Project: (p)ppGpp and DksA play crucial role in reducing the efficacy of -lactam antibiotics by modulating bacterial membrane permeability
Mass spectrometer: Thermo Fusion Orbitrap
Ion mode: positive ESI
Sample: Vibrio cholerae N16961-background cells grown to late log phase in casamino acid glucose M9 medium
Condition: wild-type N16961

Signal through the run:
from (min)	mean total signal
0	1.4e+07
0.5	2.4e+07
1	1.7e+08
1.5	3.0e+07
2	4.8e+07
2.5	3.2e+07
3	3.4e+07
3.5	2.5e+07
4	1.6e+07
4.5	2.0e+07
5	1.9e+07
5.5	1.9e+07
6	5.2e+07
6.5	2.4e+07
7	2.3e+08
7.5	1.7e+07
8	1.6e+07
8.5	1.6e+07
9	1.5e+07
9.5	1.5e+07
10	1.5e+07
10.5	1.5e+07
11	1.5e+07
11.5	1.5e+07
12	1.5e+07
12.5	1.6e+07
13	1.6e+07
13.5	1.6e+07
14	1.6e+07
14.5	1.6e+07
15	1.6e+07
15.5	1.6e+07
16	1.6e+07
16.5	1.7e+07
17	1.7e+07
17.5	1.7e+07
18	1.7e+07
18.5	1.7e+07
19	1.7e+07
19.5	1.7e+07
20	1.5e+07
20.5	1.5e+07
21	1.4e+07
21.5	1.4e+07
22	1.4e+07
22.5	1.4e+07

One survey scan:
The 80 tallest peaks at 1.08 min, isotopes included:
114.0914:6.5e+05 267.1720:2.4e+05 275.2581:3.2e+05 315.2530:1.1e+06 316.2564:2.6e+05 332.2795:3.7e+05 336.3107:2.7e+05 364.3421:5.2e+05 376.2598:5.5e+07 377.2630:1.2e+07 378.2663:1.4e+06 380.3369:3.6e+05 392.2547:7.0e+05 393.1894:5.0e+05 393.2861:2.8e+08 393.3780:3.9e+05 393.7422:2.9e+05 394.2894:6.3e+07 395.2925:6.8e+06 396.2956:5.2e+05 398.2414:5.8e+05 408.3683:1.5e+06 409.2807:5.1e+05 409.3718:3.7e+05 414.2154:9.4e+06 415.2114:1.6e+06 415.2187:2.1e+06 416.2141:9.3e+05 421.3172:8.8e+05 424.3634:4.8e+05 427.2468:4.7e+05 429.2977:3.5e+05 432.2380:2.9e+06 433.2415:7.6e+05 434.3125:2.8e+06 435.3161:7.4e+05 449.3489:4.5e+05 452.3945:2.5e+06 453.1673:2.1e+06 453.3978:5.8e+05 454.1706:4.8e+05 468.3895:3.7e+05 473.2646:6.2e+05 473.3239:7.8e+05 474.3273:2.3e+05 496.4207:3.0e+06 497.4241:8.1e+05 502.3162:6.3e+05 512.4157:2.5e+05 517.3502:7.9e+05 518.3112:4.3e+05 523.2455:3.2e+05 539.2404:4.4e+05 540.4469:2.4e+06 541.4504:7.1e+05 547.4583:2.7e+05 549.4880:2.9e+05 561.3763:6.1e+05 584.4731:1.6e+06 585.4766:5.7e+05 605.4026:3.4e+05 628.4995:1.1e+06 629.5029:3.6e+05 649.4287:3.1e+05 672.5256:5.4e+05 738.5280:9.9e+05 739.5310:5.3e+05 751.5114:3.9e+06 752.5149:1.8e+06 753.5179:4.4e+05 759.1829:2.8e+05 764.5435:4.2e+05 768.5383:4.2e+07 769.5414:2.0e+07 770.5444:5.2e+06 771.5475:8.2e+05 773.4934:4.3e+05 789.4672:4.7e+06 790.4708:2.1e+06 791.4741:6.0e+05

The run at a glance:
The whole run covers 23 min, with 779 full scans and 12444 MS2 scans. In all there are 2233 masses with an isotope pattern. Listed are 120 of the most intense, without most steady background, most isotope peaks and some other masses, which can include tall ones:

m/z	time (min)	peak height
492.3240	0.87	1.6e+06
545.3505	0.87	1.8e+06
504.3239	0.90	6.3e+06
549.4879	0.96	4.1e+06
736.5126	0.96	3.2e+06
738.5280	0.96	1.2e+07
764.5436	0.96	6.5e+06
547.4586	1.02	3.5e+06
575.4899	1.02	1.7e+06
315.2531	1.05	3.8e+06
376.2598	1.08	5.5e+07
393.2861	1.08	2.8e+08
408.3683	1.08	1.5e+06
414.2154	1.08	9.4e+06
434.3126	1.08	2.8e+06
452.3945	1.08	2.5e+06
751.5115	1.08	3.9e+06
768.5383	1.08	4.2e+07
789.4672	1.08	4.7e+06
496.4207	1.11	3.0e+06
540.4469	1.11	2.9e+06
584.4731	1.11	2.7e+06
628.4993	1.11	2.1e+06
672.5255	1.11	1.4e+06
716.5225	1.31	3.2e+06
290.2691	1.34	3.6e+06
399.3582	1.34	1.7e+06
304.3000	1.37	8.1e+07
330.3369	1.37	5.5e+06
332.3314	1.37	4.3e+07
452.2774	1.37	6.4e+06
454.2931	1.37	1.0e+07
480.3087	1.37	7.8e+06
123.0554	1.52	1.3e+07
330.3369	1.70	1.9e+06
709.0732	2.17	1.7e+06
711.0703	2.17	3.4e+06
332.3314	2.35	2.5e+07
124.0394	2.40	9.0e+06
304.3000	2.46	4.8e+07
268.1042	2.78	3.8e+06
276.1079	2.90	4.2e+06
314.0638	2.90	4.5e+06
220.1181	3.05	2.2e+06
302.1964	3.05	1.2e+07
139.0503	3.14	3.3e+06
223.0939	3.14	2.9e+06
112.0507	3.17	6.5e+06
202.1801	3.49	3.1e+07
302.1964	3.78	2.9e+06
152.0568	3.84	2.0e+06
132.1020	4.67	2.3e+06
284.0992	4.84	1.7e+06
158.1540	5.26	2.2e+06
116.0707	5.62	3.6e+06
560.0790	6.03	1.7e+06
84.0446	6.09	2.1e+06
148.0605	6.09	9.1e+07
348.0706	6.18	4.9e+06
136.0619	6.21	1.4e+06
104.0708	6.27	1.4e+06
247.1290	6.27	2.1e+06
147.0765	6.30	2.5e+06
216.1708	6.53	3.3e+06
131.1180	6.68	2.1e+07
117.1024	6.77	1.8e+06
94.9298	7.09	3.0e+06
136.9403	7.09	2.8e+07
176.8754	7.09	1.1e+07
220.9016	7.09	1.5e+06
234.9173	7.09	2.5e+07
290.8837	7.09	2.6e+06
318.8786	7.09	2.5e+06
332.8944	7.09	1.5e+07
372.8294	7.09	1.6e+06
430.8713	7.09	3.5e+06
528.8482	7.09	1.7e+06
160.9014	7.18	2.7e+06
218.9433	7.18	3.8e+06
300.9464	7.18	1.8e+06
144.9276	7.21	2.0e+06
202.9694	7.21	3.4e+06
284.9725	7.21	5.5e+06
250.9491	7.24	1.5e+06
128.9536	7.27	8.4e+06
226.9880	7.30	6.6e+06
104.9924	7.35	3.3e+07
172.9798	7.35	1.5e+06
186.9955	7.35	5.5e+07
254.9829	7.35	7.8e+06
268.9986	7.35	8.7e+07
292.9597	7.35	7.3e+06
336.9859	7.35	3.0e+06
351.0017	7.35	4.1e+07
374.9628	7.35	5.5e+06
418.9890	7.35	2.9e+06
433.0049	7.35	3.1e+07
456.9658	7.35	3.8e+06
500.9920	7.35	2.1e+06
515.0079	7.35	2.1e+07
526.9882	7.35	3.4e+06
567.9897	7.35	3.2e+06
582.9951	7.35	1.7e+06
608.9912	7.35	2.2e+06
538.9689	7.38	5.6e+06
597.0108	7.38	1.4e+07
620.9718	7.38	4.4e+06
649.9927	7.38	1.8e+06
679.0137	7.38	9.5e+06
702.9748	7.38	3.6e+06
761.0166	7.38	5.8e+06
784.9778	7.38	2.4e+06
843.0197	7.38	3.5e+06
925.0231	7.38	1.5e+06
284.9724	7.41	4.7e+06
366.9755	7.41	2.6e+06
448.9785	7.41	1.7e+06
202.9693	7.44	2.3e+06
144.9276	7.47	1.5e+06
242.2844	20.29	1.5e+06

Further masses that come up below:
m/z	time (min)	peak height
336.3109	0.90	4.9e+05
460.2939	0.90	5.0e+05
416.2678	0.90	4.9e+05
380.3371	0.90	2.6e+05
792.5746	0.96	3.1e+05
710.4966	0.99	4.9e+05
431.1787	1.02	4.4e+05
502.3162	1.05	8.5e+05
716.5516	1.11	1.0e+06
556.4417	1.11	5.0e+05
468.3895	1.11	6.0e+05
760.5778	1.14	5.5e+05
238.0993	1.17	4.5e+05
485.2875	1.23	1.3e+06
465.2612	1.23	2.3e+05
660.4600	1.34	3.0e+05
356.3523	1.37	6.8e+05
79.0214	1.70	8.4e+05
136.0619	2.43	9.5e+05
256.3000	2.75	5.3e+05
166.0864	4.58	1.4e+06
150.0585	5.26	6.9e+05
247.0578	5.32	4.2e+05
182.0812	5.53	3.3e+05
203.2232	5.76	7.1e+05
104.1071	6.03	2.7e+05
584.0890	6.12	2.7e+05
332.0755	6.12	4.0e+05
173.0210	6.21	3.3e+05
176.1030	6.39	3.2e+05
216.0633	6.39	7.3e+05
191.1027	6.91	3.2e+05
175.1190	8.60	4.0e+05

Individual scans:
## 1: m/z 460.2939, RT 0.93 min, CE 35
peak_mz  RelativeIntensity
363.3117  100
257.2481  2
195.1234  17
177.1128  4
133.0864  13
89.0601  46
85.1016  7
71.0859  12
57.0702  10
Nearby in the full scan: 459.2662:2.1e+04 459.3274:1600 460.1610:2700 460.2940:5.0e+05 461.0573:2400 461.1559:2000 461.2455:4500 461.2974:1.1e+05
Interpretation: Likely CCCCCCCCCCCCOCCOCCOCCOCCOS(=O)(=O)O or a close isomer (C20H42O8S, [M+NH4]+). (p = 0.75). Likely class: Organic sulfuric acids and derivatives.
Peak assignments:
- 57.0702 = C4H9+
- 71.0859 = C5H11+
- 85.1016 = C6H13+
- 89.0601 = C4H9O2+
- 133.0864 = C6H13O3+
- 195.1234 = C8H19O5+
- 363.3117 = C20H43O5+ loss of H3NO3S

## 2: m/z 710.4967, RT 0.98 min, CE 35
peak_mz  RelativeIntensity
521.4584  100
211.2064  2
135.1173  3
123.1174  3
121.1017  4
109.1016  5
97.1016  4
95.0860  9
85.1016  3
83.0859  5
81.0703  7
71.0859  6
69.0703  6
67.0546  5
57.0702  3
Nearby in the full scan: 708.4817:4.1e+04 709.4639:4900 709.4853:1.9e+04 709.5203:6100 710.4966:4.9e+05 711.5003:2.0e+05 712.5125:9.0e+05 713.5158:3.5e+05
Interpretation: [M+NH4]+ of PG 30:1, C36H69O10P (rule-based lipid annotation). Only the total of carbons and double bonds is known.
Peak assignments:
- 67.0546 = C5H7+
- 69.0703 = C5H9+
- 71.0859 = C5H11+
- 81.0703 = C6H9+
- 83.0859 = C6H11+
- 95.0860 = C7H11+
- 109.1016 = C8H13+
- 121.1017 = C9H13+
- 521.4584 = C33H61O4+

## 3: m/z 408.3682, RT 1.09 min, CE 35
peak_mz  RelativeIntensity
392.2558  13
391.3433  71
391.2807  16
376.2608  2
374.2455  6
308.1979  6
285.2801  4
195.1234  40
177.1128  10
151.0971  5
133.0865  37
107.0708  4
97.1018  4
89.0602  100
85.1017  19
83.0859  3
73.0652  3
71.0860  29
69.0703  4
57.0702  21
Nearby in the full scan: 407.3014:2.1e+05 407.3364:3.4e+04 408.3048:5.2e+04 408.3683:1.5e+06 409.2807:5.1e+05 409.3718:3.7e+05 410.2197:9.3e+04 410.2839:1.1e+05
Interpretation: Tentatively 2-[2-[2-(2-tetradecoxyethoxy)ethoxy]ethoxy]ethanol, CCCCCCCCCCCCCCOCCOCCOCCOCCO or a related isomer (C22H46O5, [M+NH4]+). (p = 0.68).
Peak assignments:
- 57.0702 = C4H9+
- 71.0860 = C5H11+
- 85.1017 = C6H13+
- 107.0708 = C4H11O3+
- 151.0971 = C6H15O4+
- 195.1234 = C8H19O5+
- 391.3433 = C22H47O5+ loss of NH3

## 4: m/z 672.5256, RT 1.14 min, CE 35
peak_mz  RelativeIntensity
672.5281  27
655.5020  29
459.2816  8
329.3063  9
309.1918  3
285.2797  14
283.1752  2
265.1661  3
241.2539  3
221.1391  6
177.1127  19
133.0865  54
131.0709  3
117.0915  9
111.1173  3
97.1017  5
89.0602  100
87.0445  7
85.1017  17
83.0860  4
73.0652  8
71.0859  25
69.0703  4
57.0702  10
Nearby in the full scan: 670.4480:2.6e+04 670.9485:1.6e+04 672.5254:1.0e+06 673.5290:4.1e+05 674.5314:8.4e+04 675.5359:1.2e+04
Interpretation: Tentatively CCCCCCCCCCCCCCOCCOCCOCCOCCOCCOCCOCCOCCOCCOCCO or a related isomer (C34H70O11, [M+NH4]+). (p = 0.57). Likely class: Organooxygen compounds.
Peak assignments:
- 57.0702 = C4H9+
- 71.0859 = C5H11+
- 73.0652 = C4H9O+
- 85.1017 = C6H13+
- 87.0445 = C4H7O2+
- 89.0602 = C4H9O2+
- 97.1017 = C7H13+
- 117.0915 = C6H13O2+
- 133.0865 = C6H13O3+
- 177.1127 = C8H17O4+
- 221.1391 = C10H21O5+
- 285.2797 = C18H37O2+
- 329.3063 = C20H41O3+
- 459.2816 = C20H43O11+
- 655.5020 = C34H71O11+ loss of NH3
- 672.5281 = precursor

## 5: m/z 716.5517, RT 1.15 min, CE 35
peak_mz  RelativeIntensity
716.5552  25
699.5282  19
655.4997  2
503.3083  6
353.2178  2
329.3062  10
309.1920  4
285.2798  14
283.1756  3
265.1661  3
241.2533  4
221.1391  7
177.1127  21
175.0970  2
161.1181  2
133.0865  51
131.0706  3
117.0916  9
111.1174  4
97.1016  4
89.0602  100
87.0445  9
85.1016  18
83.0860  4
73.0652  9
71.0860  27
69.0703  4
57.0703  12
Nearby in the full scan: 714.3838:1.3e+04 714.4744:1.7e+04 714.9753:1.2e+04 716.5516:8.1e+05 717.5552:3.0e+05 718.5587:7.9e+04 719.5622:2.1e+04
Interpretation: Tentatively CCCCCCCCCCCCCCOCCOCCOCCOCCOCCOCCOCCOCCOCCOCCOCCO or a related isomer (C36H74O12, [M+NH4]+). (p = 0.55). Likely class: Organooxygen compounds.
Peak assignments:
- 57.0703 = C4H9+
- 69.0703 = C5H9+
- 71.0860 = C5H11+
- 73.0652 = C4H9O+
- 85.1016 = C6H13+
- 87.0445 = C4H7O2+
- 89.0602 = C4H9O2+
- 97.1016 = C7H13+
- 117.0916 = C6H13O2+
- 133.0865 = C6H13O3+
- 177.1127 = C8H17O4+
- 221.1391 = C10H21O5+
- 285.2798 = C18H37O2+
- 329.3062 = C20H41O3+
- 503.3083 = C22H47O12+
- 699.5282 = C36H75O12+ loss of NH3
- 716.5552 = precursor

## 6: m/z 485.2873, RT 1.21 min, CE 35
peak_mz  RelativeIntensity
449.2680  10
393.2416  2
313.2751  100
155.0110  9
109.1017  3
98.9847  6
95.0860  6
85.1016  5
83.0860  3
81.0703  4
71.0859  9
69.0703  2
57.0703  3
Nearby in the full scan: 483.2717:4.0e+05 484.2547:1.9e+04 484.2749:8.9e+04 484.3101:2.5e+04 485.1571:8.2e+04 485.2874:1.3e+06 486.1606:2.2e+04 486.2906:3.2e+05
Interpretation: C22H45O9P, [M+H]+: LPG 16:0 or an isomer (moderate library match).
Peak assignments:
- 109.1017 = C8H13+
- 155.0110 = C3H8O5P+
- 313.2751 = C19H37O3+ loss of C3H9O6P
- 393.2416 = C19H38O6P+ loss of C3H8O3
- 449.2680 = C22H42O7P+ loss of 2 H2O

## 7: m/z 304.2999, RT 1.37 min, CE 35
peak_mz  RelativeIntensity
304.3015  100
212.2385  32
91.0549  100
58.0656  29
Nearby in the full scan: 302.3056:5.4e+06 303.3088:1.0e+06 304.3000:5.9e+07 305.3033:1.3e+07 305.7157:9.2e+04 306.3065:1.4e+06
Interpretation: Benzododecinium, CCCCCCCCCCCC[N+](C)(C)Cc1ccccc1 or a close isomer (C21H38N, [M]+). (p = 0.97). Likely class: Benzene and substituted derivatives.
Peak assignments:
- 58.0656 = C3H8N+
- 91.0549 = C7H7+
- 212.2385 = C14H30N+ loss of C7H8
- 304.3015 = precursor

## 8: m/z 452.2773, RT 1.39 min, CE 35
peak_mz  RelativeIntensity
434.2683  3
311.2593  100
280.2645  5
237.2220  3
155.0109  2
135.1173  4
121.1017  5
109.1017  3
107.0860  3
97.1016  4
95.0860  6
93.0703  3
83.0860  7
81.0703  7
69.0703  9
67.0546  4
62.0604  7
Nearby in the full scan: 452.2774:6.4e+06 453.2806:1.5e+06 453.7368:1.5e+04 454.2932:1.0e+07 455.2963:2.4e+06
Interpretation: Lipid: LPE 16:1 (C21H42NO7P, [M+H]+).
Peak assignments:
- 62.0604 = C2H8NO+
- 67.0546 = C5H7+
- 69.0703 = C5H9+
- 81.0703 = C6H9+
- 83.0860 = C6H11+
- 95.0860 = C7H11+
- 97.1016 = C7H13+
- 121.1017 = C9H13+
- 280.2645 = C18H34NO+ loss of C3H9O6P
- 311.2593 = C19H35O3+ loss of C2H8NO4P

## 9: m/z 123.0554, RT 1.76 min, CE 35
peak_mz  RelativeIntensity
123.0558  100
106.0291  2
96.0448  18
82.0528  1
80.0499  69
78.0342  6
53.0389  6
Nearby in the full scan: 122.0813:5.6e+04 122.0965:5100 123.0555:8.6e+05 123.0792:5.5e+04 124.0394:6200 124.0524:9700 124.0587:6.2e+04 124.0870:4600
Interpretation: Putatively Nicotinamide (C6H6N2O, [M+H]+): NC(=O)c1cccnc1.
Peak assignments:
- 53.0389 = C4H5+ loss of C2H2N2O
- 78.0342 = C5H4N+ loss of CH3NO
- 80.0499 = C5H6N+ loss of HNCO
- 96.0448 = C5H6NO+ loss of HCN
- 106.0291 = C6H4NO+ loss of NH3
- 123.0558 = precursor

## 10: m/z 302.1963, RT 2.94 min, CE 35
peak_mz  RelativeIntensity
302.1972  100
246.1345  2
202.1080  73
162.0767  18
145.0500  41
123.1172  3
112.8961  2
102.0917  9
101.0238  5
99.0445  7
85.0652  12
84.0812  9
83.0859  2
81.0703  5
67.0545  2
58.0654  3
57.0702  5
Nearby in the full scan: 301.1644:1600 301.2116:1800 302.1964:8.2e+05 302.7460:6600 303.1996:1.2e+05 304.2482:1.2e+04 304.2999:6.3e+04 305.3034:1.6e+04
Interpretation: Likely CC1(C)CC(O)CC(C)(C)N1CCOC(=O)CCC(=O)O (C15H27NO5, [M+H]+). (p = 0.72).
Peak assignments:
- 57.0702 = C4H9+
- 58.0654 = C3H8N+
- 81.0703 = C6H9+
- 84.0812 = C5H10N+ tetrahydropyridinium (piperidine type)
- 85.0652 = C5H9O+
- 99.0445 = C5H7O2+
- 101.0238 = C4H5O3+
- 102.0917 = C5H12NO+
- 123.1172 = C9H15+ loss of C6H13NO5
- 145.0500 = C6H9O4+ loss of C9H19NO
- 162.0767 = C6H12NO4+ loss of C9H16O
- 202.1080 = C9H16NO4+ loss of C6H12O
- 302.1972 = precursor
Candidates for C15H27NO5 [M+H]+, with the chance of each:
- CC1(C)CC(O)CC(C)(C)N1CCOC(=O)CCC(=O)O, p=0.72
- not listed, p=0.28

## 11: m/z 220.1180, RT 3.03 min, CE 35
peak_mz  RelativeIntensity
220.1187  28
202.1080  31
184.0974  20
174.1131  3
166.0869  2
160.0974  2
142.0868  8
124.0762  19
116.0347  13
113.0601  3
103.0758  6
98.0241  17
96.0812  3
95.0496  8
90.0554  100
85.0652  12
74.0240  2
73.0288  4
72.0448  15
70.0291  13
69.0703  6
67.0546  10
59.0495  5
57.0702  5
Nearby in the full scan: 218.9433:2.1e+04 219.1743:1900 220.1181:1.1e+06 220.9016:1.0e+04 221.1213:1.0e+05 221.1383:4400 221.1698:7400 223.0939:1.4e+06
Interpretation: Neutral formula C9H17NO5 ([M+H]+); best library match pantothenic acid, SMILES OC(C(=O)NCCC(=O)O)C(C)(C)CO. Stereochemistry is not determined.
Peak assignments:
- 57.0702 = C4H9+ loss of C5H9NO5
- 59.0495 = C3H7O+ loss of C6H11NO4
- 67.0546 = C5H7+ loss of C4H11NO5
- 69.0703 = C5H9+ loss of C4H9NO5
- 70.0291 = C3H4NO+ loss of C6H14O4
- 72.0448 = C3H6NO+ loss of C6H12O4
- 73.0288 = C3H5O2+ loss of C6H13NO3
- 74.0240 = C2H4NO2+ loss of C7H14O3
- 85.0652 = C5H9O+ loss of C4H9NO4
- 90.0554 = C3H8NO2+ loss of C6H10O3
- 95.0496 = C6H7O+
- 96.0812 = C6H10N+ loss of C3H8O5
- 98.0241 = C4H4NO2+
- 103.0758 = C5H11O2+ loss of C4H7NO3
- 113.0601 = C6H9O2+ loss of C3H9NO3
- 116.0347 = C4H6NO3+ loss of C5H12O2
- 124.0762 = C7H10NO+
- 142.0868 = C7H12NO2+ loss of C2H6O3
- 160.0974 = C7H14NO3+ loss of C2H4O2
- 166.0869 = C9H12NO2+ loss of 3 H2O
- 174.1131 = C8H16NO3+ loss of CH2O2
- 184.0974 = C9H14NO3+ loss of 2 H2O
- 202.1080 = C9H16NO4+ loss of H2O
- 220.1187 = precursor

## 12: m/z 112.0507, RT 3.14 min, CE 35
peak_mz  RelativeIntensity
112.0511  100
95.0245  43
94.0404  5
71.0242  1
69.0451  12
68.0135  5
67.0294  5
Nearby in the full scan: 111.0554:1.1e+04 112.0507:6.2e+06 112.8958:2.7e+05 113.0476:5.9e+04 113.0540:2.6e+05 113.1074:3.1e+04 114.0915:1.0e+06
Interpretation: [M+H]+ of Cytosine (C4H5N3O); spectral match. N=c1ccnc(O)[nH]1 Isomers are not excluded.
Peak assignments:
- 67.0294 = C3H3N2+ loss of CH3NO
- 68.0135 = C3H2NO+ loss of CH4N2
- 69.0451 = C3H5N2+ loss of HNCO
- 71.0242 = C2H3N2O+ loss of C2H3N
- 94.0404 = C4H4N3+ loss of H2O
- 95.0245 = C4H3N2O+ loss of NH3
- 112.0511 = precursor

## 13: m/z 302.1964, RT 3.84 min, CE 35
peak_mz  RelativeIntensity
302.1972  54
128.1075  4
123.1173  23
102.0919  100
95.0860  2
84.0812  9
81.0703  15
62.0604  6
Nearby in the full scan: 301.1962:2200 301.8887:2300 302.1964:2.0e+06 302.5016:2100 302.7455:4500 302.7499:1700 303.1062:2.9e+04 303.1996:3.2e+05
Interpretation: Tentatively CC1(C)CC(OC(=O)CCC(=O)O)CC(C)(C)N1CCO (C15H27NO5, [M+H]+). (p = 0.65).
Peak assignments:
- 62.0604 = C2H8NO+
- 81.0703 = C6H9+
- 84.0812 = C5H10N+
- 102.0919 = C5H12NO+
- 123.1173 = C9H15+ loss of C6H13NO5
- 302.1972 = precursor
Candidates for C15H27NO5 [M+H]+, with the chance of each:
- CC1(C)CC(OC(=O)CCC(=O)O)CC(C)(C)N1CCO, p=0.65
- CC1(C)CC(O)CC(C)(C)N1CCOC(=O)CCC(=O)O, p=0.05
- CCON1C(C)(C)CC(OC(=O)CCC(=O)O)CC1(C)C, p=0.04
- CC(O)N1C(C)(C)CC(OC(=O)CCC(=O)O)CC1(C)C, p=0.03
- not listed, p=0.23

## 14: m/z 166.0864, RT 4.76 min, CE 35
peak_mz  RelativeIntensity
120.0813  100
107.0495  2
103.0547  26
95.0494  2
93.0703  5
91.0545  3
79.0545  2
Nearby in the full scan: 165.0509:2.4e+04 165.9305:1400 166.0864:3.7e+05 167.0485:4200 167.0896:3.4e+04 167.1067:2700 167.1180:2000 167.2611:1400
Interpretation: [M+H]+, C9H11NO2, NC(Cc1ccccc1)C(=O)O, Phenylalanine [level 2].
Peak assignments:
- 79.0545 = C6H7+ loss of C3H5NO2
- 91.0545 = C7H7+ loss of C2H5NO2
- 93.0703 = C7H9+ loss of C2H3NO2
- 95.0494 = C6H7O+ loss of C3H5NO
- 103.0547 = C8H7+ loss of CH5NO2
- 107.0495 = C7H7O+ loss of C2H5NO
- 120.0813 = C8H10N+ loss of CH2O2

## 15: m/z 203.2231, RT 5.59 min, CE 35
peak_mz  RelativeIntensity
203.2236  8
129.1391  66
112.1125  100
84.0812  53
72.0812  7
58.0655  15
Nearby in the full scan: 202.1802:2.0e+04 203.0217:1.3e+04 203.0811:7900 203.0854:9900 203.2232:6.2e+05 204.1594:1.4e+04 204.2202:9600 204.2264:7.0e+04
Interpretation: C10H26N4, seen as [M+H]+. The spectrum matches Spermine, NCCCNCCCCNCCCN (MSI level 2). No standard was run, so an isomer is possible.
Peak assignments:
- 58.0655 = C3H8N+ loss of C7H19N3
- 72.0812 = C4H10N+ loss of C6H17N3
- 84.0812 = C5H10N+
- 129.1391 = C7H17N2+ loss of C3H10N2
- 203.2236 = precursor

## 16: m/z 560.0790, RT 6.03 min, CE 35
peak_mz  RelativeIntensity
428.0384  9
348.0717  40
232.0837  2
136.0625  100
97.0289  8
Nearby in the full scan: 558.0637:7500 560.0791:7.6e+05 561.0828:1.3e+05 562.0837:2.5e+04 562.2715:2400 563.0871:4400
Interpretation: Adenosine 5'-diphosphoribose, Nc1ncnc2c1ncn2C1OC(COP(=O)(O)OP(=O)(O)OCC(O)C(O)C(O)C=O)C(O)C1O or a close isomer (C15H23N5O14P2, [M+H]+). (p = 1.00). Likely class: Purine nucleotides.
Peak assignments:
- 97.0289 = C5H5O2+
- 136.0625 = C5H6N5+
- 428.0384 = C10H16N5O10P2+ loss of C5H8O4
Candidates for C15H23N5O14P2 [M+H]+, with the chance of each:
- Adenosine 5'-diphosphoribose, Nc1ncnc2c1ncn2C1OC(COP(=O)(O)OP(=O)(O)OCC2OC(O)C(O)C2O)C(O)C1O, p=0.13
- not listed, p=0.87

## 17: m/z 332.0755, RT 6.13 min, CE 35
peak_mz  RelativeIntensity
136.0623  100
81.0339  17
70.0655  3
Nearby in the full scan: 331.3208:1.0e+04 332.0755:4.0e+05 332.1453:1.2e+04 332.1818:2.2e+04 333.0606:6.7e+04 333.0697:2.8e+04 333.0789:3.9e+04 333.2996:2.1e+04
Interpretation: Likely Deoxyadenosine monophosphate, Nc1ncnc2c1ncn2C1CC(O)C(COP(=O)(O)O)O1 (C10H14N5O6P, [M+H]+). (p = 0.88).
Peak assignments:
- 81.0339 = C5H5O+
- 136.0623 = C5H6N5+ protonated adenine
Candidates for C10H14N5O6P [M+H]+, with the chance of each:
- Deoxyadenosine monophosphate, Nc1ncnc2c1ncn2C1CC(O)C(COP(=O)(O)O)O1, p=0.88
- not listed, p=0.12

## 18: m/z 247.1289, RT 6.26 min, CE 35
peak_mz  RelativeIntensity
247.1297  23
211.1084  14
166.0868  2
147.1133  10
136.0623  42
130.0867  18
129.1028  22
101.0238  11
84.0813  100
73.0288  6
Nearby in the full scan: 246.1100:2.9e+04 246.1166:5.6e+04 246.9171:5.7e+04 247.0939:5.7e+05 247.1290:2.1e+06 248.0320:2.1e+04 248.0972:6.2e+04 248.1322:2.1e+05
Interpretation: Tentatively 6-amino-2-(3-carboxypropanoylamino)hexanoic acid, NCCCCC(NC(=O)CCC(=O)O)C(=O)O (C10H18N2O5, [M+H]+). (p = 0.69).
Peak assignments:
- 73.0288 = C3H5O2+ loss of C7H14N2O3
- 84.0813 = C5H10N+ loss of C5H9NO5
- 101.0238 = C4H5O3+ loss of C6H14N2O2
- 129.1028 = C6H13N2O+ loss of C4H6O4
- 130.0867 = C6H12NO2+ loss of C4H7NO3
- 147.1133 = C6H15N2O2+ loss of C4H4O3
- 211.1084 = C10H15N2O3+ loss of 2 H2O
- 247.1297 = precursor
Candidates for C10H18N2O5 [M+H]+, with the chance of each:
- 6-amino-2-(3-carboxypropanoylamino)hexanoic acid, NCCCCC(NC(=O)CCC(=O)O)C(=O)O, p=0.69
- not listed, p=0.31

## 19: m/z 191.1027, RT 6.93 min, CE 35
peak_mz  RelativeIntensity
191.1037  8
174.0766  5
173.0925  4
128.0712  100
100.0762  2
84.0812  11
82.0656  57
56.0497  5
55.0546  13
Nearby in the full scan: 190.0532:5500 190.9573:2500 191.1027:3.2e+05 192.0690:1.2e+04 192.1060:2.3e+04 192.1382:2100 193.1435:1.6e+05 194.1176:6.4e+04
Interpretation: Neutral formula C7H14N2O4 ([M+H]+); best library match 2,6-diaminopimelic acid, SMILES NC(CCCC(N)C(=O)O)C(=O)O. Regioisomers cannot be ruled out by MS2.
Peak assignments:
- 55.0546 = C4H7+ loss of C3H8N2O4
- 56.0497 = C3H6N+ loss of C4H9NO4
- 82.0656 = C5H8N+ loss of C2H7NO4
- 84.0812 = C5H10N+ loss of C2H5NO4
- 100.0762 = C5H10NO+ loss of C2H5NO3
- 128.0712 = C6H10NO2+ loss of CH5NO2
- 173.0925 = C7H13N2O3+ loss of H2O
- 174.0766 = C7H12NO4+ loss of NH3
- 191.1037 = precursor

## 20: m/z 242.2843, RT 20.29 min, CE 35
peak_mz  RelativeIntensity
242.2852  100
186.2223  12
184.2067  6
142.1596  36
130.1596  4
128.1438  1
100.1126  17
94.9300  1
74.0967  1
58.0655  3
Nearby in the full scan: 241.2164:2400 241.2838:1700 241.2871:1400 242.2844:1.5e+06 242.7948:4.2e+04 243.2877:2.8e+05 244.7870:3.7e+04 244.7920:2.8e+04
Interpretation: [M]+, C16H36N, CCCC[N+](CCCC)(CCCC)CCCC, Tetrabutylammonium [level 2] Isomers are not excluded.
Peak assignments:
- 74.0967 = C4H12N+ loss of C12H24
- 100.1126 = C6H14N+ loss of C10H22
- 128.1438 = C8H18N+ loss of C8H18
- 130.1596 = C8H20N+ loss of C8H16
- 142.1596 = C9H20N+ loss of C7H16
- 184.2067 = C12H26N+ loss of C4H10
- 186.2223 = C12H28N+ loss of C4H8
- 242.2852 = precursor

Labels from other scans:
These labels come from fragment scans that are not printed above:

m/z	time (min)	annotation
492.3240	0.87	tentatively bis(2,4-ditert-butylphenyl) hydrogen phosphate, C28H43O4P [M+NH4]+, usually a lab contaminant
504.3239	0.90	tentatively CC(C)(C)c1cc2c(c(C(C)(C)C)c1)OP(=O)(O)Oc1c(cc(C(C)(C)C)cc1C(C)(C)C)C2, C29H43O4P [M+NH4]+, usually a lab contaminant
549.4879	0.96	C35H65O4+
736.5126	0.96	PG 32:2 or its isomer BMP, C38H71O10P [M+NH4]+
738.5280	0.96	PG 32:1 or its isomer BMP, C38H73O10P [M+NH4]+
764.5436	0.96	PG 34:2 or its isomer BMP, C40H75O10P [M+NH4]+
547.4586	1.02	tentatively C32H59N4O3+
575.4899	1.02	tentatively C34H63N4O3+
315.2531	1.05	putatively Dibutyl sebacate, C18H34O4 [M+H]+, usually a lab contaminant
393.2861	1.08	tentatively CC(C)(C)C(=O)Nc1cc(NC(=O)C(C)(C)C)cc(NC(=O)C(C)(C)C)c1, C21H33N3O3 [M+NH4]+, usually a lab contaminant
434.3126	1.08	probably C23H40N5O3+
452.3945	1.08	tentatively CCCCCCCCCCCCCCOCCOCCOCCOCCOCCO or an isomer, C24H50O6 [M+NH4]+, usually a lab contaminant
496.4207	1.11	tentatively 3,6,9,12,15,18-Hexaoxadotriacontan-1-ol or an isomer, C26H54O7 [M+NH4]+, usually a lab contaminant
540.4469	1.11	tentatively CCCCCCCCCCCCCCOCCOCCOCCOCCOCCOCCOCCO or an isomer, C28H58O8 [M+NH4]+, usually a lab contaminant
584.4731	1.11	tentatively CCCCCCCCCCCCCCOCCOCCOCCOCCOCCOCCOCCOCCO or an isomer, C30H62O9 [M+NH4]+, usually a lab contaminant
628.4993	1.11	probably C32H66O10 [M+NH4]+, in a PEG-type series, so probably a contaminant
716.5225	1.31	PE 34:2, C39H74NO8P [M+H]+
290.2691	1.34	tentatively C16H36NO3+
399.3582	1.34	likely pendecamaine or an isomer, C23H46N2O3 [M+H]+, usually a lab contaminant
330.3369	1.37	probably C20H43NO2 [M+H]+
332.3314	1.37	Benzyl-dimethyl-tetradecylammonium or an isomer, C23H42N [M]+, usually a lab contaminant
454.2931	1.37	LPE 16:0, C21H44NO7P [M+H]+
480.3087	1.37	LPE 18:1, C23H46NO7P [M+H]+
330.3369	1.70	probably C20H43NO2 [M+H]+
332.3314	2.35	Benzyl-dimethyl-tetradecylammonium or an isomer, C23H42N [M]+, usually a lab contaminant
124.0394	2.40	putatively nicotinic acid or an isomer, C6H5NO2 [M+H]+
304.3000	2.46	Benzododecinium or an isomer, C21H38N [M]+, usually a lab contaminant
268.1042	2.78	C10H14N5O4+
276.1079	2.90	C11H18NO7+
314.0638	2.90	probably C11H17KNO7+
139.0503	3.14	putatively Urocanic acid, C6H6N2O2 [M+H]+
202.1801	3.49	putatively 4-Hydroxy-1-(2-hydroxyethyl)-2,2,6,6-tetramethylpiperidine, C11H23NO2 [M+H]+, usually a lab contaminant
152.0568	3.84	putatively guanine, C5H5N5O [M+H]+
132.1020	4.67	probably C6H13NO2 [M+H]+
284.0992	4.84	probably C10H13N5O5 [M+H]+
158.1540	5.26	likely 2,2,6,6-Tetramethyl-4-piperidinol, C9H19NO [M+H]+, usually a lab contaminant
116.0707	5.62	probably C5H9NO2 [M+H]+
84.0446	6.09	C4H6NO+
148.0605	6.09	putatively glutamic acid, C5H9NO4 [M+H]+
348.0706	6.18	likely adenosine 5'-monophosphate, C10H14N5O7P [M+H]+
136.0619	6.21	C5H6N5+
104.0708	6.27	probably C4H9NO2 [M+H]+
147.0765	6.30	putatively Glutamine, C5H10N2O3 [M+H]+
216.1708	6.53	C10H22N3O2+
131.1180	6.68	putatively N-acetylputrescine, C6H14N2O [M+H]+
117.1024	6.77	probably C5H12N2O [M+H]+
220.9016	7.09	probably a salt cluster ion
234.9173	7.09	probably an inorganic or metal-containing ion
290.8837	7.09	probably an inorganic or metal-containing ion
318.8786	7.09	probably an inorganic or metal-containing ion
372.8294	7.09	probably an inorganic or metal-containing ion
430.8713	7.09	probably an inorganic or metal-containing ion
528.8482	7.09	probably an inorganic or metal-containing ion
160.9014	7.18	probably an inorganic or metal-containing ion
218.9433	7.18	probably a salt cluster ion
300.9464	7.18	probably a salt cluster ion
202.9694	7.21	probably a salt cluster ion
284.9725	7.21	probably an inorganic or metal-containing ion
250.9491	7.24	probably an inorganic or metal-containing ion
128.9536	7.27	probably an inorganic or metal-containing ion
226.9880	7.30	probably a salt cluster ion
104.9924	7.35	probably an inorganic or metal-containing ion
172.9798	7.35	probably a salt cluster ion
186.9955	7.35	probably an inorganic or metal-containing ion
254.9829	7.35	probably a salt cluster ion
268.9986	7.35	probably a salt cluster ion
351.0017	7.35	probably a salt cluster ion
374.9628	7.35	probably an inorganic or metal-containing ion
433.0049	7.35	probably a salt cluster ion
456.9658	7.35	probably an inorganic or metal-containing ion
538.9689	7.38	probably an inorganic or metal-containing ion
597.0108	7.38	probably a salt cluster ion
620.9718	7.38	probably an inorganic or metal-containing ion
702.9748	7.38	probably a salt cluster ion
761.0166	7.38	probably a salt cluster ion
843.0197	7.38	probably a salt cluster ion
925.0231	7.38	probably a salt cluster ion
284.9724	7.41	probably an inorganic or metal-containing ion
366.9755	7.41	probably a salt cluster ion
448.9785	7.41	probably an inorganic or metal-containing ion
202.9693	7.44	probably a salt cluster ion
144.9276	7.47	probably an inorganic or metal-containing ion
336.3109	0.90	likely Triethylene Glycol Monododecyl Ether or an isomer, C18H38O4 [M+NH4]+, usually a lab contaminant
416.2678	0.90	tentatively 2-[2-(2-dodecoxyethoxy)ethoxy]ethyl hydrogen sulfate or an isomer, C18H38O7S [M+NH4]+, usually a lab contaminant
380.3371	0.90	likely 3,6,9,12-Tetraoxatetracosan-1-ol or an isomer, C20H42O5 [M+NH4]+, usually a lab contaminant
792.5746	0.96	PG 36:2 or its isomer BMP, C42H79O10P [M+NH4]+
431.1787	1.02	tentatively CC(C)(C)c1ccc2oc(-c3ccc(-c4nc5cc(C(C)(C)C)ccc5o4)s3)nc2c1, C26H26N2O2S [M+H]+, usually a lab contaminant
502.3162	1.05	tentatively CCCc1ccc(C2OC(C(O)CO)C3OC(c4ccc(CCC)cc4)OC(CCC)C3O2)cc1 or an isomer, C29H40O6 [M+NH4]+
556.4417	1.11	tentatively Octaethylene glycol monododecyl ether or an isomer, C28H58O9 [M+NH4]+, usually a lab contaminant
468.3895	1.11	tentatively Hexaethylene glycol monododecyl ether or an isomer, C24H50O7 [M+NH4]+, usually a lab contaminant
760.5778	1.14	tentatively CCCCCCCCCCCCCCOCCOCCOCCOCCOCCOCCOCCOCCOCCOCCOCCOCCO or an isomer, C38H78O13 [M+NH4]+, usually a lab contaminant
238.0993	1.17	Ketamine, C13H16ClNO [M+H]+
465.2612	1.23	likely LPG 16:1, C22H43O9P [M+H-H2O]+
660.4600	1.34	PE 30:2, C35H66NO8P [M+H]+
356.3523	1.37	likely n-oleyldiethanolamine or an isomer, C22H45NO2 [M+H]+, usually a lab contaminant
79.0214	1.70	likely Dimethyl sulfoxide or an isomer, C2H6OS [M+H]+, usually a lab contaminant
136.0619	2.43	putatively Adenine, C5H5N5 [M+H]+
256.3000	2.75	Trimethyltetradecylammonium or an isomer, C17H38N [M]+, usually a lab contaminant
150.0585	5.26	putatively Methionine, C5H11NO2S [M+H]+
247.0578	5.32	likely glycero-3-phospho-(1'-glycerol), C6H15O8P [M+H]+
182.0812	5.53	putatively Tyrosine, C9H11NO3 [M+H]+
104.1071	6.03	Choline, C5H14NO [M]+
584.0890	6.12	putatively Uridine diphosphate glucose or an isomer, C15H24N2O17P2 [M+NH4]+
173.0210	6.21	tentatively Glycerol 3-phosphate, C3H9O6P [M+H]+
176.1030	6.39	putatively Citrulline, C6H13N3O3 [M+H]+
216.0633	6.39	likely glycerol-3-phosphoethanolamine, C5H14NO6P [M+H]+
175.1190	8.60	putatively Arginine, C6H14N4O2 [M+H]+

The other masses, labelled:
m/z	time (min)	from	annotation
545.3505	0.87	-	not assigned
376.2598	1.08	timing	probably [M+H]+ of the molecule that gives 393.2861 (C21H33N3O3), usually a lab contaminant
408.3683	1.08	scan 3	tentatively 2-[2-[2-(2-tetradecoxyethoxy)ethoxy]ethoxy]ethanol or an isomer, C22H46O5 [M+NH4]+, usually a lab contaminant
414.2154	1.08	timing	probably [M+K]+ of the molecule that gives 393.2861 (C21H33N3O3), usually a lab contaminant
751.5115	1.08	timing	probably [2M+H]+ of the molecule that gives 393.2861 (C21H33N3O3), usually a lab contaminant
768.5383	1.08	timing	probably [2M+NH4]+ of the molecule that gives 393.2861 (C21H33N3O3), usually a lab contaminant
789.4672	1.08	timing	probably [2M+K]+ of the molecule that gives 393.2861 (C21H33N3O3), usually a lab contaminant
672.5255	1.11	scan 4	tentatively CCCCCCCCCCCCCCOCCOCCOCCOCCOCCOCCOCCOCCOCCOCCO or an isomer, C34H70O11 [M+NH4]+, usually a lab contaminant
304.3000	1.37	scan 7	Benzododecinium or an isomer, C21H38N [M]+, usually a lab contaminant
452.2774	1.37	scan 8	LPE 16:1, C21H42NO7P [M+H]+
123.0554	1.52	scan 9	putatively Nicotinamide, C6H6N2O [M+H]+
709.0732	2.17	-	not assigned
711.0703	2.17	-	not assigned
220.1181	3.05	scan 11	putatively pantothenic acid, C9H17NO5 [M+H]+
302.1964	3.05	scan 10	likely CC1(C)CC(O)CC(C)(C)N1CCOC(=O)CCC(=O)O, C15H27NO5 [M+H]+, usually a lab contaminant
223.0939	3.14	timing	probably [2M+H]+ of the molecule that gives 112.0507 (putatively Cytosine)
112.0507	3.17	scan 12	putatively Cytosine, C4H5N3O [M+H]+
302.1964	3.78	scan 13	tentatively CC1(C)CC(OC(=O)CCC(=O)O)CC(C)(C)N1CCO, C15H27NO5 [M+H]+, usually a lab contaminant
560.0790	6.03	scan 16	Adenosine 5'-diphosphoribose or an isomer, C15H23N5O14P2 [M+H]+
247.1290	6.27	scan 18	tentatively 6-amino-2-(3-carboxypropanoylamino)hexanoic acid, C10H18N2O5 [M+H]+
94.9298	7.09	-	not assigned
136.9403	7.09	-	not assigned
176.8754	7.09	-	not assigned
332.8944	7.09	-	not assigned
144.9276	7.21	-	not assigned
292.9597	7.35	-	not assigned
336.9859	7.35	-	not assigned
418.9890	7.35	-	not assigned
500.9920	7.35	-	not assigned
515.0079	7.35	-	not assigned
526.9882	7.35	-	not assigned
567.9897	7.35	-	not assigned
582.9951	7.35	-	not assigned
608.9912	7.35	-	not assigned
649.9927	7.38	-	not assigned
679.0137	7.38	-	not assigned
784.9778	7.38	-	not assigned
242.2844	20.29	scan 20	putatively Tetrabutylammonium, C16H36N [M]+, usually a lab contaminant
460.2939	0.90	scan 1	likely CCCCCCCCCCCCOCCOCCOCCOCCOS(=O)(=O)O or an isomer, C20H42O8S [M+NH4]+, usually a lab contaminant
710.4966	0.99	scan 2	PG 30:1 or its isomer BMP, C36H69O10P [M+NH4]+
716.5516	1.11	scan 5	tentatively CCCCCCCCCCCCCCOCCOCCOCCOCCOCCOCCOCCOCCOCCOCCOCCO or an isomer, C36H74O12 [M+NH4]+, usually a lab contaminant
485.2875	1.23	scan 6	tentatively LPG 16:0 or an isomer, C22H45O9P [M+H]+
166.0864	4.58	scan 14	putatively Phenylalanine, C9H11NO2 [M+H]+
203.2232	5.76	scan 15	putatively Spermine, C10H26N4 [M+H]+
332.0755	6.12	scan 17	likely Deoxyadenosine monophosphate, C10H14N5O6P [M+H]+
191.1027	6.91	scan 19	putatively 2,6-diaminopimelic acid, C7H14N2O4 [M+H]+

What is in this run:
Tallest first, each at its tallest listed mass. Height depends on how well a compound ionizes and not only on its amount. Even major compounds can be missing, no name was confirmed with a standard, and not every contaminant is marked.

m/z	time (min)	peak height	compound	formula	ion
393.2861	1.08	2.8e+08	tentatively CC(C)(C)C(=O)Nc1cc(NC(=O)C(C)(C)C)cc(NC(=O)C(C)(C)C)c1, usually a lab contaminant	C21H33N3O3	[M+NH4]+
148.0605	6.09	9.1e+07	putatively glutamic acid	C5H9NO4	[M+H]+
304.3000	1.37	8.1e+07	Benzododecinium or an isomer, usually a lab contaminant	C21H38N	[M]+
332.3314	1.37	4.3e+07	Benzyl-dimethyl-tetradecylammonium or an isomer, usually a lab contaminant	C23H42N	[M]+
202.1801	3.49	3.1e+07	putatively 4-Hydroxy-1-(2-hydroxyethyl)-2,2,6,6-tetramethylpiperidine, usually a lab contaminant	C11H23NO2	[M+H]+
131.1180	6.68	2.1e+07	putatively N-acetylputrescine	C6H14N2O	[M+H]+
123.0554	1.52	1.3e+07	putatively Nicotinamide	C6H6N2O	[M+H]+
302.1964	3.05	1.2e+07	likely CC1(C)CC(O)CC(C)(C)N1CCOC(=O)CCC(=O)O, usually a lab contaminant	C15H27NO5	[M+H]+
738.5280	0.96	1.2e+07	PG 32:1 or its isomer BMP	C38H73O10P	[M+NH4]+
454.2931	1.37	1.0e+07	LPE 16:0	C21H44NO7P	[M+H]+
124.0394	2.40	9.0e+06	putatively nicotinic acid or an isomer	C6H5NO2	[M+H]+
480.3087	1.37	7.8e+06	LPE 18:1	C23H46NO7P	[M+H]+
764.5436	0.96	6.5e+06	PG 34:2 or its isomer BMP	C40H75O10P	[M+NH4]+
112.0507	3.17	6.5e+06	putatively Cytosine	C4H5N3O	[M+H]+
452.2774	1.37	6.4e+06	LPE 16:1	C21H42NO7P	[M+H]+
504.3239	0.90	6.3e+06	tentatively CC(C)(C)c1cc2c(c(C(C)(C)C)c1)OP(=O)(O)Oc1c(cc(C(C)(C)C)cc1C(C)(C)C)C2, usually a lab contaminant	C29H43O4P	[M+NH4]+
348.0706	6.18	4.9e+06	likely adenosine 5'-monophosphate	C10H14N5O7P	[M+H]+
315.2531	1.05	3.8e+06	putatively Dibutyl sebacate, usually a lab contaminant	C18H34O4	[M+H]+
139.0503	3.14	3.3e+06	putatively Urocanic acid	C6H6N2O2	[M+H]+
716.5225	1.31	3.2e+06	PE 34:2	C39H74NO8P	[M+H]+
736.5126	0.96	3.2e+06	PG 32:2 or its isomer BMP	C38H71O10P	[M+NH4]+
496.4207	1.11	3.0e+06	tentatively 3,6,9,12,15,18-Hexaoxadotriacontan-1-ol or an isomer, usually a lab contaminant	C26H54O7	[M+NH4]+
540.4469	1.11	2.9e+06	tentatively CCCCCCCCCCCCCCOCCOCCOCCOCCOCCOCCOCCO or an isomer, usually a lab contaminant	C28H58O8	[M+NH4]+
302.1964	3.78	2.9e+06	tentatively CC1(C)CC(OC(=O)CCC(=O)O)CC(C)(C)N1CCO, usually a lab contaminant	C15H27NO5	[M+H]+
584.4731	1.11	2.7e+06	tentatively CCCCCCCCCCCCCCOCCOCCOCCOCCOCCOCCOCCOCCO or an isomer, usually a lab contaminant	C30H62O9	[M+NH4]+
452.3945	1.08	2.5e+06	tentatively CCCCCCCCCCCCCCOCCOCCOCCOCCOCCO or an isomer, usually a lab contaminant	C24H50O6	[M+NH4]+
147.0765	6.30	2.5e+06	putatively Glutamine	C5H10N2O3	[M+H]+
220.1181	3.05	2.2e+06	putatively pantothenic acid	C9H17NO5	[M+H]+
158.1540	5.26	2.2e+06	likely 2,2,6,6-Tetramethyl-4-piperidinol, usually a lab contaminant	C9H19NO	[M+H]+
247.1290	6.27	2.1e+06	tentatively 6-amino-2-(3-carboxypropanoylamino)hexanoic acid	C10H18N2O5	[M+H]+
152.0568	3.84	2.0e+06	putatively guanine	C5H5N5O	[M+H]+
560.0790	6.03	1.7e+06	Adenosine 5'-diphosphoribose or an isomer	C15H23N5O14P2	[M+H]+
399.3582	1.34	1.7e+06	likely pendecamaine or an isomer, usually a lab contaminant	C23H46N2O3	[M+H]+
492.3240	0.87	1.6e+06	tentatively bis(2,4-ditert-butylphenyl) hydrogen phosphate, usually a lab contaminant	C28H43O4P	[M+NH4]+
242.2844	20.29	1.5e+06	putatively Tetrabutylammonium, usually a lab contaminant	C16H36N	[M]+
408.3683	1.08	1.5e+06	tentatively 2-[2-[2-(2-tetradecoxyethoxy)ethoxy]ethoxy]ethanol or an isomer, usually a lab contaminant	C22H46O5	[M+NH4]+
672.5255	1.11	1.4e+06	tentatively CCCCCCCCCCCCCCOCCOCCOCCOCCOCCOCCOCCOCCOCCOCCO or an isomer, usually a lab contaminant	C34H70O11	[M+NH4]+
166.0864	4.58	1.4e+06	putatively Phenylalanine	C9H11NO2	[M+H]+
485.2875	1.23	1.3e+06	tentatively LPG 16:0 or an isomer	C22H45O9P	[M+H]+
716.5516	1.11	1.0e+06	tentatively CCCCCCCCCCCCCCOCCOCCOCCOCCOCCOCCOCCOCCOCCOCCOCCO or an isomer, usually a lab contaminant	C36H74O12	[M+NH4]+
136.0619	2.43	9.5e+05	putatively Adenine	C5H5N5	[M+H]+
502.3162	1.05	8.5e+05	tentatively CCCc1ccc(C2OC(C(O)CO)C3OC(c4ccc(CCC)cc4)OC(CCC)C3O2)cc1 or an isomer	C29H40O6	[M+NH4]+
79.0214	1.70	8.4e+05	likely Dimethyl sulfoxide or an isomer, usually a lab contaminant	C2H6OS	[M+H]+
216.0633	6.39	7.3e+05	likely glycerol-3-phosphoethanolamine	C5H14NO6P	[M+H]+
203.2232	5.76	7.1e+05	putatively Spermine	C10H26N4	[M+H]+
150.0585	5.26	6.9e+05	putatively Methionine	C5H11NO2S	[M+H]+
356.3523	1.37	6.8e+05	likely n-oleyldiethanolamine or an isomer, usually a lab contaminant	C22H45NO2	[M+H]+
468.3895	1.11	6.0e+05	tentatively Hexaethylene glycol monododecyl ether or an isomer, usually a lab contaminant	C24H50O7	[M+NH4]+
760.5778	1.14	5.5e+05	tentatively CCCCCCCCCCCCCCOCCOCCOCCOCCOCCOCCOCCOCCOCCOCCOCCOCCO or an isomer, usually a lab contaminant	C38H78O13	[M+NH4]+
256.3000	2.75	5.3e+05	Trimethyltetradecylammonium or an isomer, usually a lab contaminant	C17H38N	[M]+
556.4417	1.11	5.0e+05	tentatively Octaethylene glycol monododecyl ether or an isomer, usually a lab contaminant	C28H58O9	[M+NH4]+
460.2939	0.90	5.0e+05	likely CCCCCCCCCCCCOCCOCCOCCOCCOS(=O)(=O)O or an isomer, usually a lab contaminant	C20H42O8S	[M+NH4]+
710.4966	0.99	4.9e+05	PG 30:1 or its isomer BMP	C36H69O10P	[M+NH4]+
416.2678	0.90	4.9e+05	tentatively 2-[2-(2-dodecoxyethoxy)ethoxy]ethyl hydrogen sulfate or an isomer, usually a lab contaminant	C18H38O7S	[M+NH4]+
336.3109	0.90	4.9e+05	likely Triethylene Glycol Monododecyl Ether or an isomer, usually a lab contaminant	C18H38O4	[M+NH4]+
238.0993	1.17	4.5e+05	Ketamine	C13H16ClNO	[M+H]+
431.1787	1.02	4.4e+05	tentatively CC(C)(C)c1ccc2oc(-c3ccc(-c4nc5cc(C(C)(C)C)ccc5o4)s3)nc2c1, usually a lab contaminant	C26H26N2O2S	[M+H]+
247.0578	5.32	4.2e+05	likely glycero-3-phospho-(1'-glycerol)	C6H15O8P	[M+H]+
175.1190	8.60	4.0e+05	putatively Arginine	C6H14N4O2	[M+H]+
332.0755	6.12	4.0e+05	likely Deoxyadenosine monophosphate	C10H14N5O6P	[M+H]+
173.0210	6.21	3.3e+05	tentatively Glycerol 3-phosphate	C3H9O6P	[M+H]+
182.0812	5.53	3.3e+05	putatively Tyrosine	C9H11NO3	[M+H]+
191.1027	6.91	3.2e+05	putatively 2,6-diaminopimelic acid	C7H14N2O4	[M+H]+
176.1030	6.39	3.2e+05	putatively Citrulline	C6H13N3O3	[M+H]+
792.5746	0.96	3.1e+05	PG 36:2 or its isomer BMP	C42H79O10P	[M+NH4]+
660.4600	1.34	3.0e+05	PE 30:2	C35H66NO8P	[M+H]+
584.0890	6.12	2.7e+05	putatively Uridine diphosphate glucose or an isomer	C15H24N2O17P2	[M+NH4]+
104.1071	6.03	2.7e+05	Choline	C5H14NO	[M]+
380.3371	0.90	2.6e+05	likely 3,6,9,12-Tetraoxatetracosan-1-ol or an isomer, usually a lab contaminant	C20H42O5	[M+NH4]+
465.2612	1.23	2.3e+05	likely LPG 16:1	C22H43O9P	[M+H-H2O]+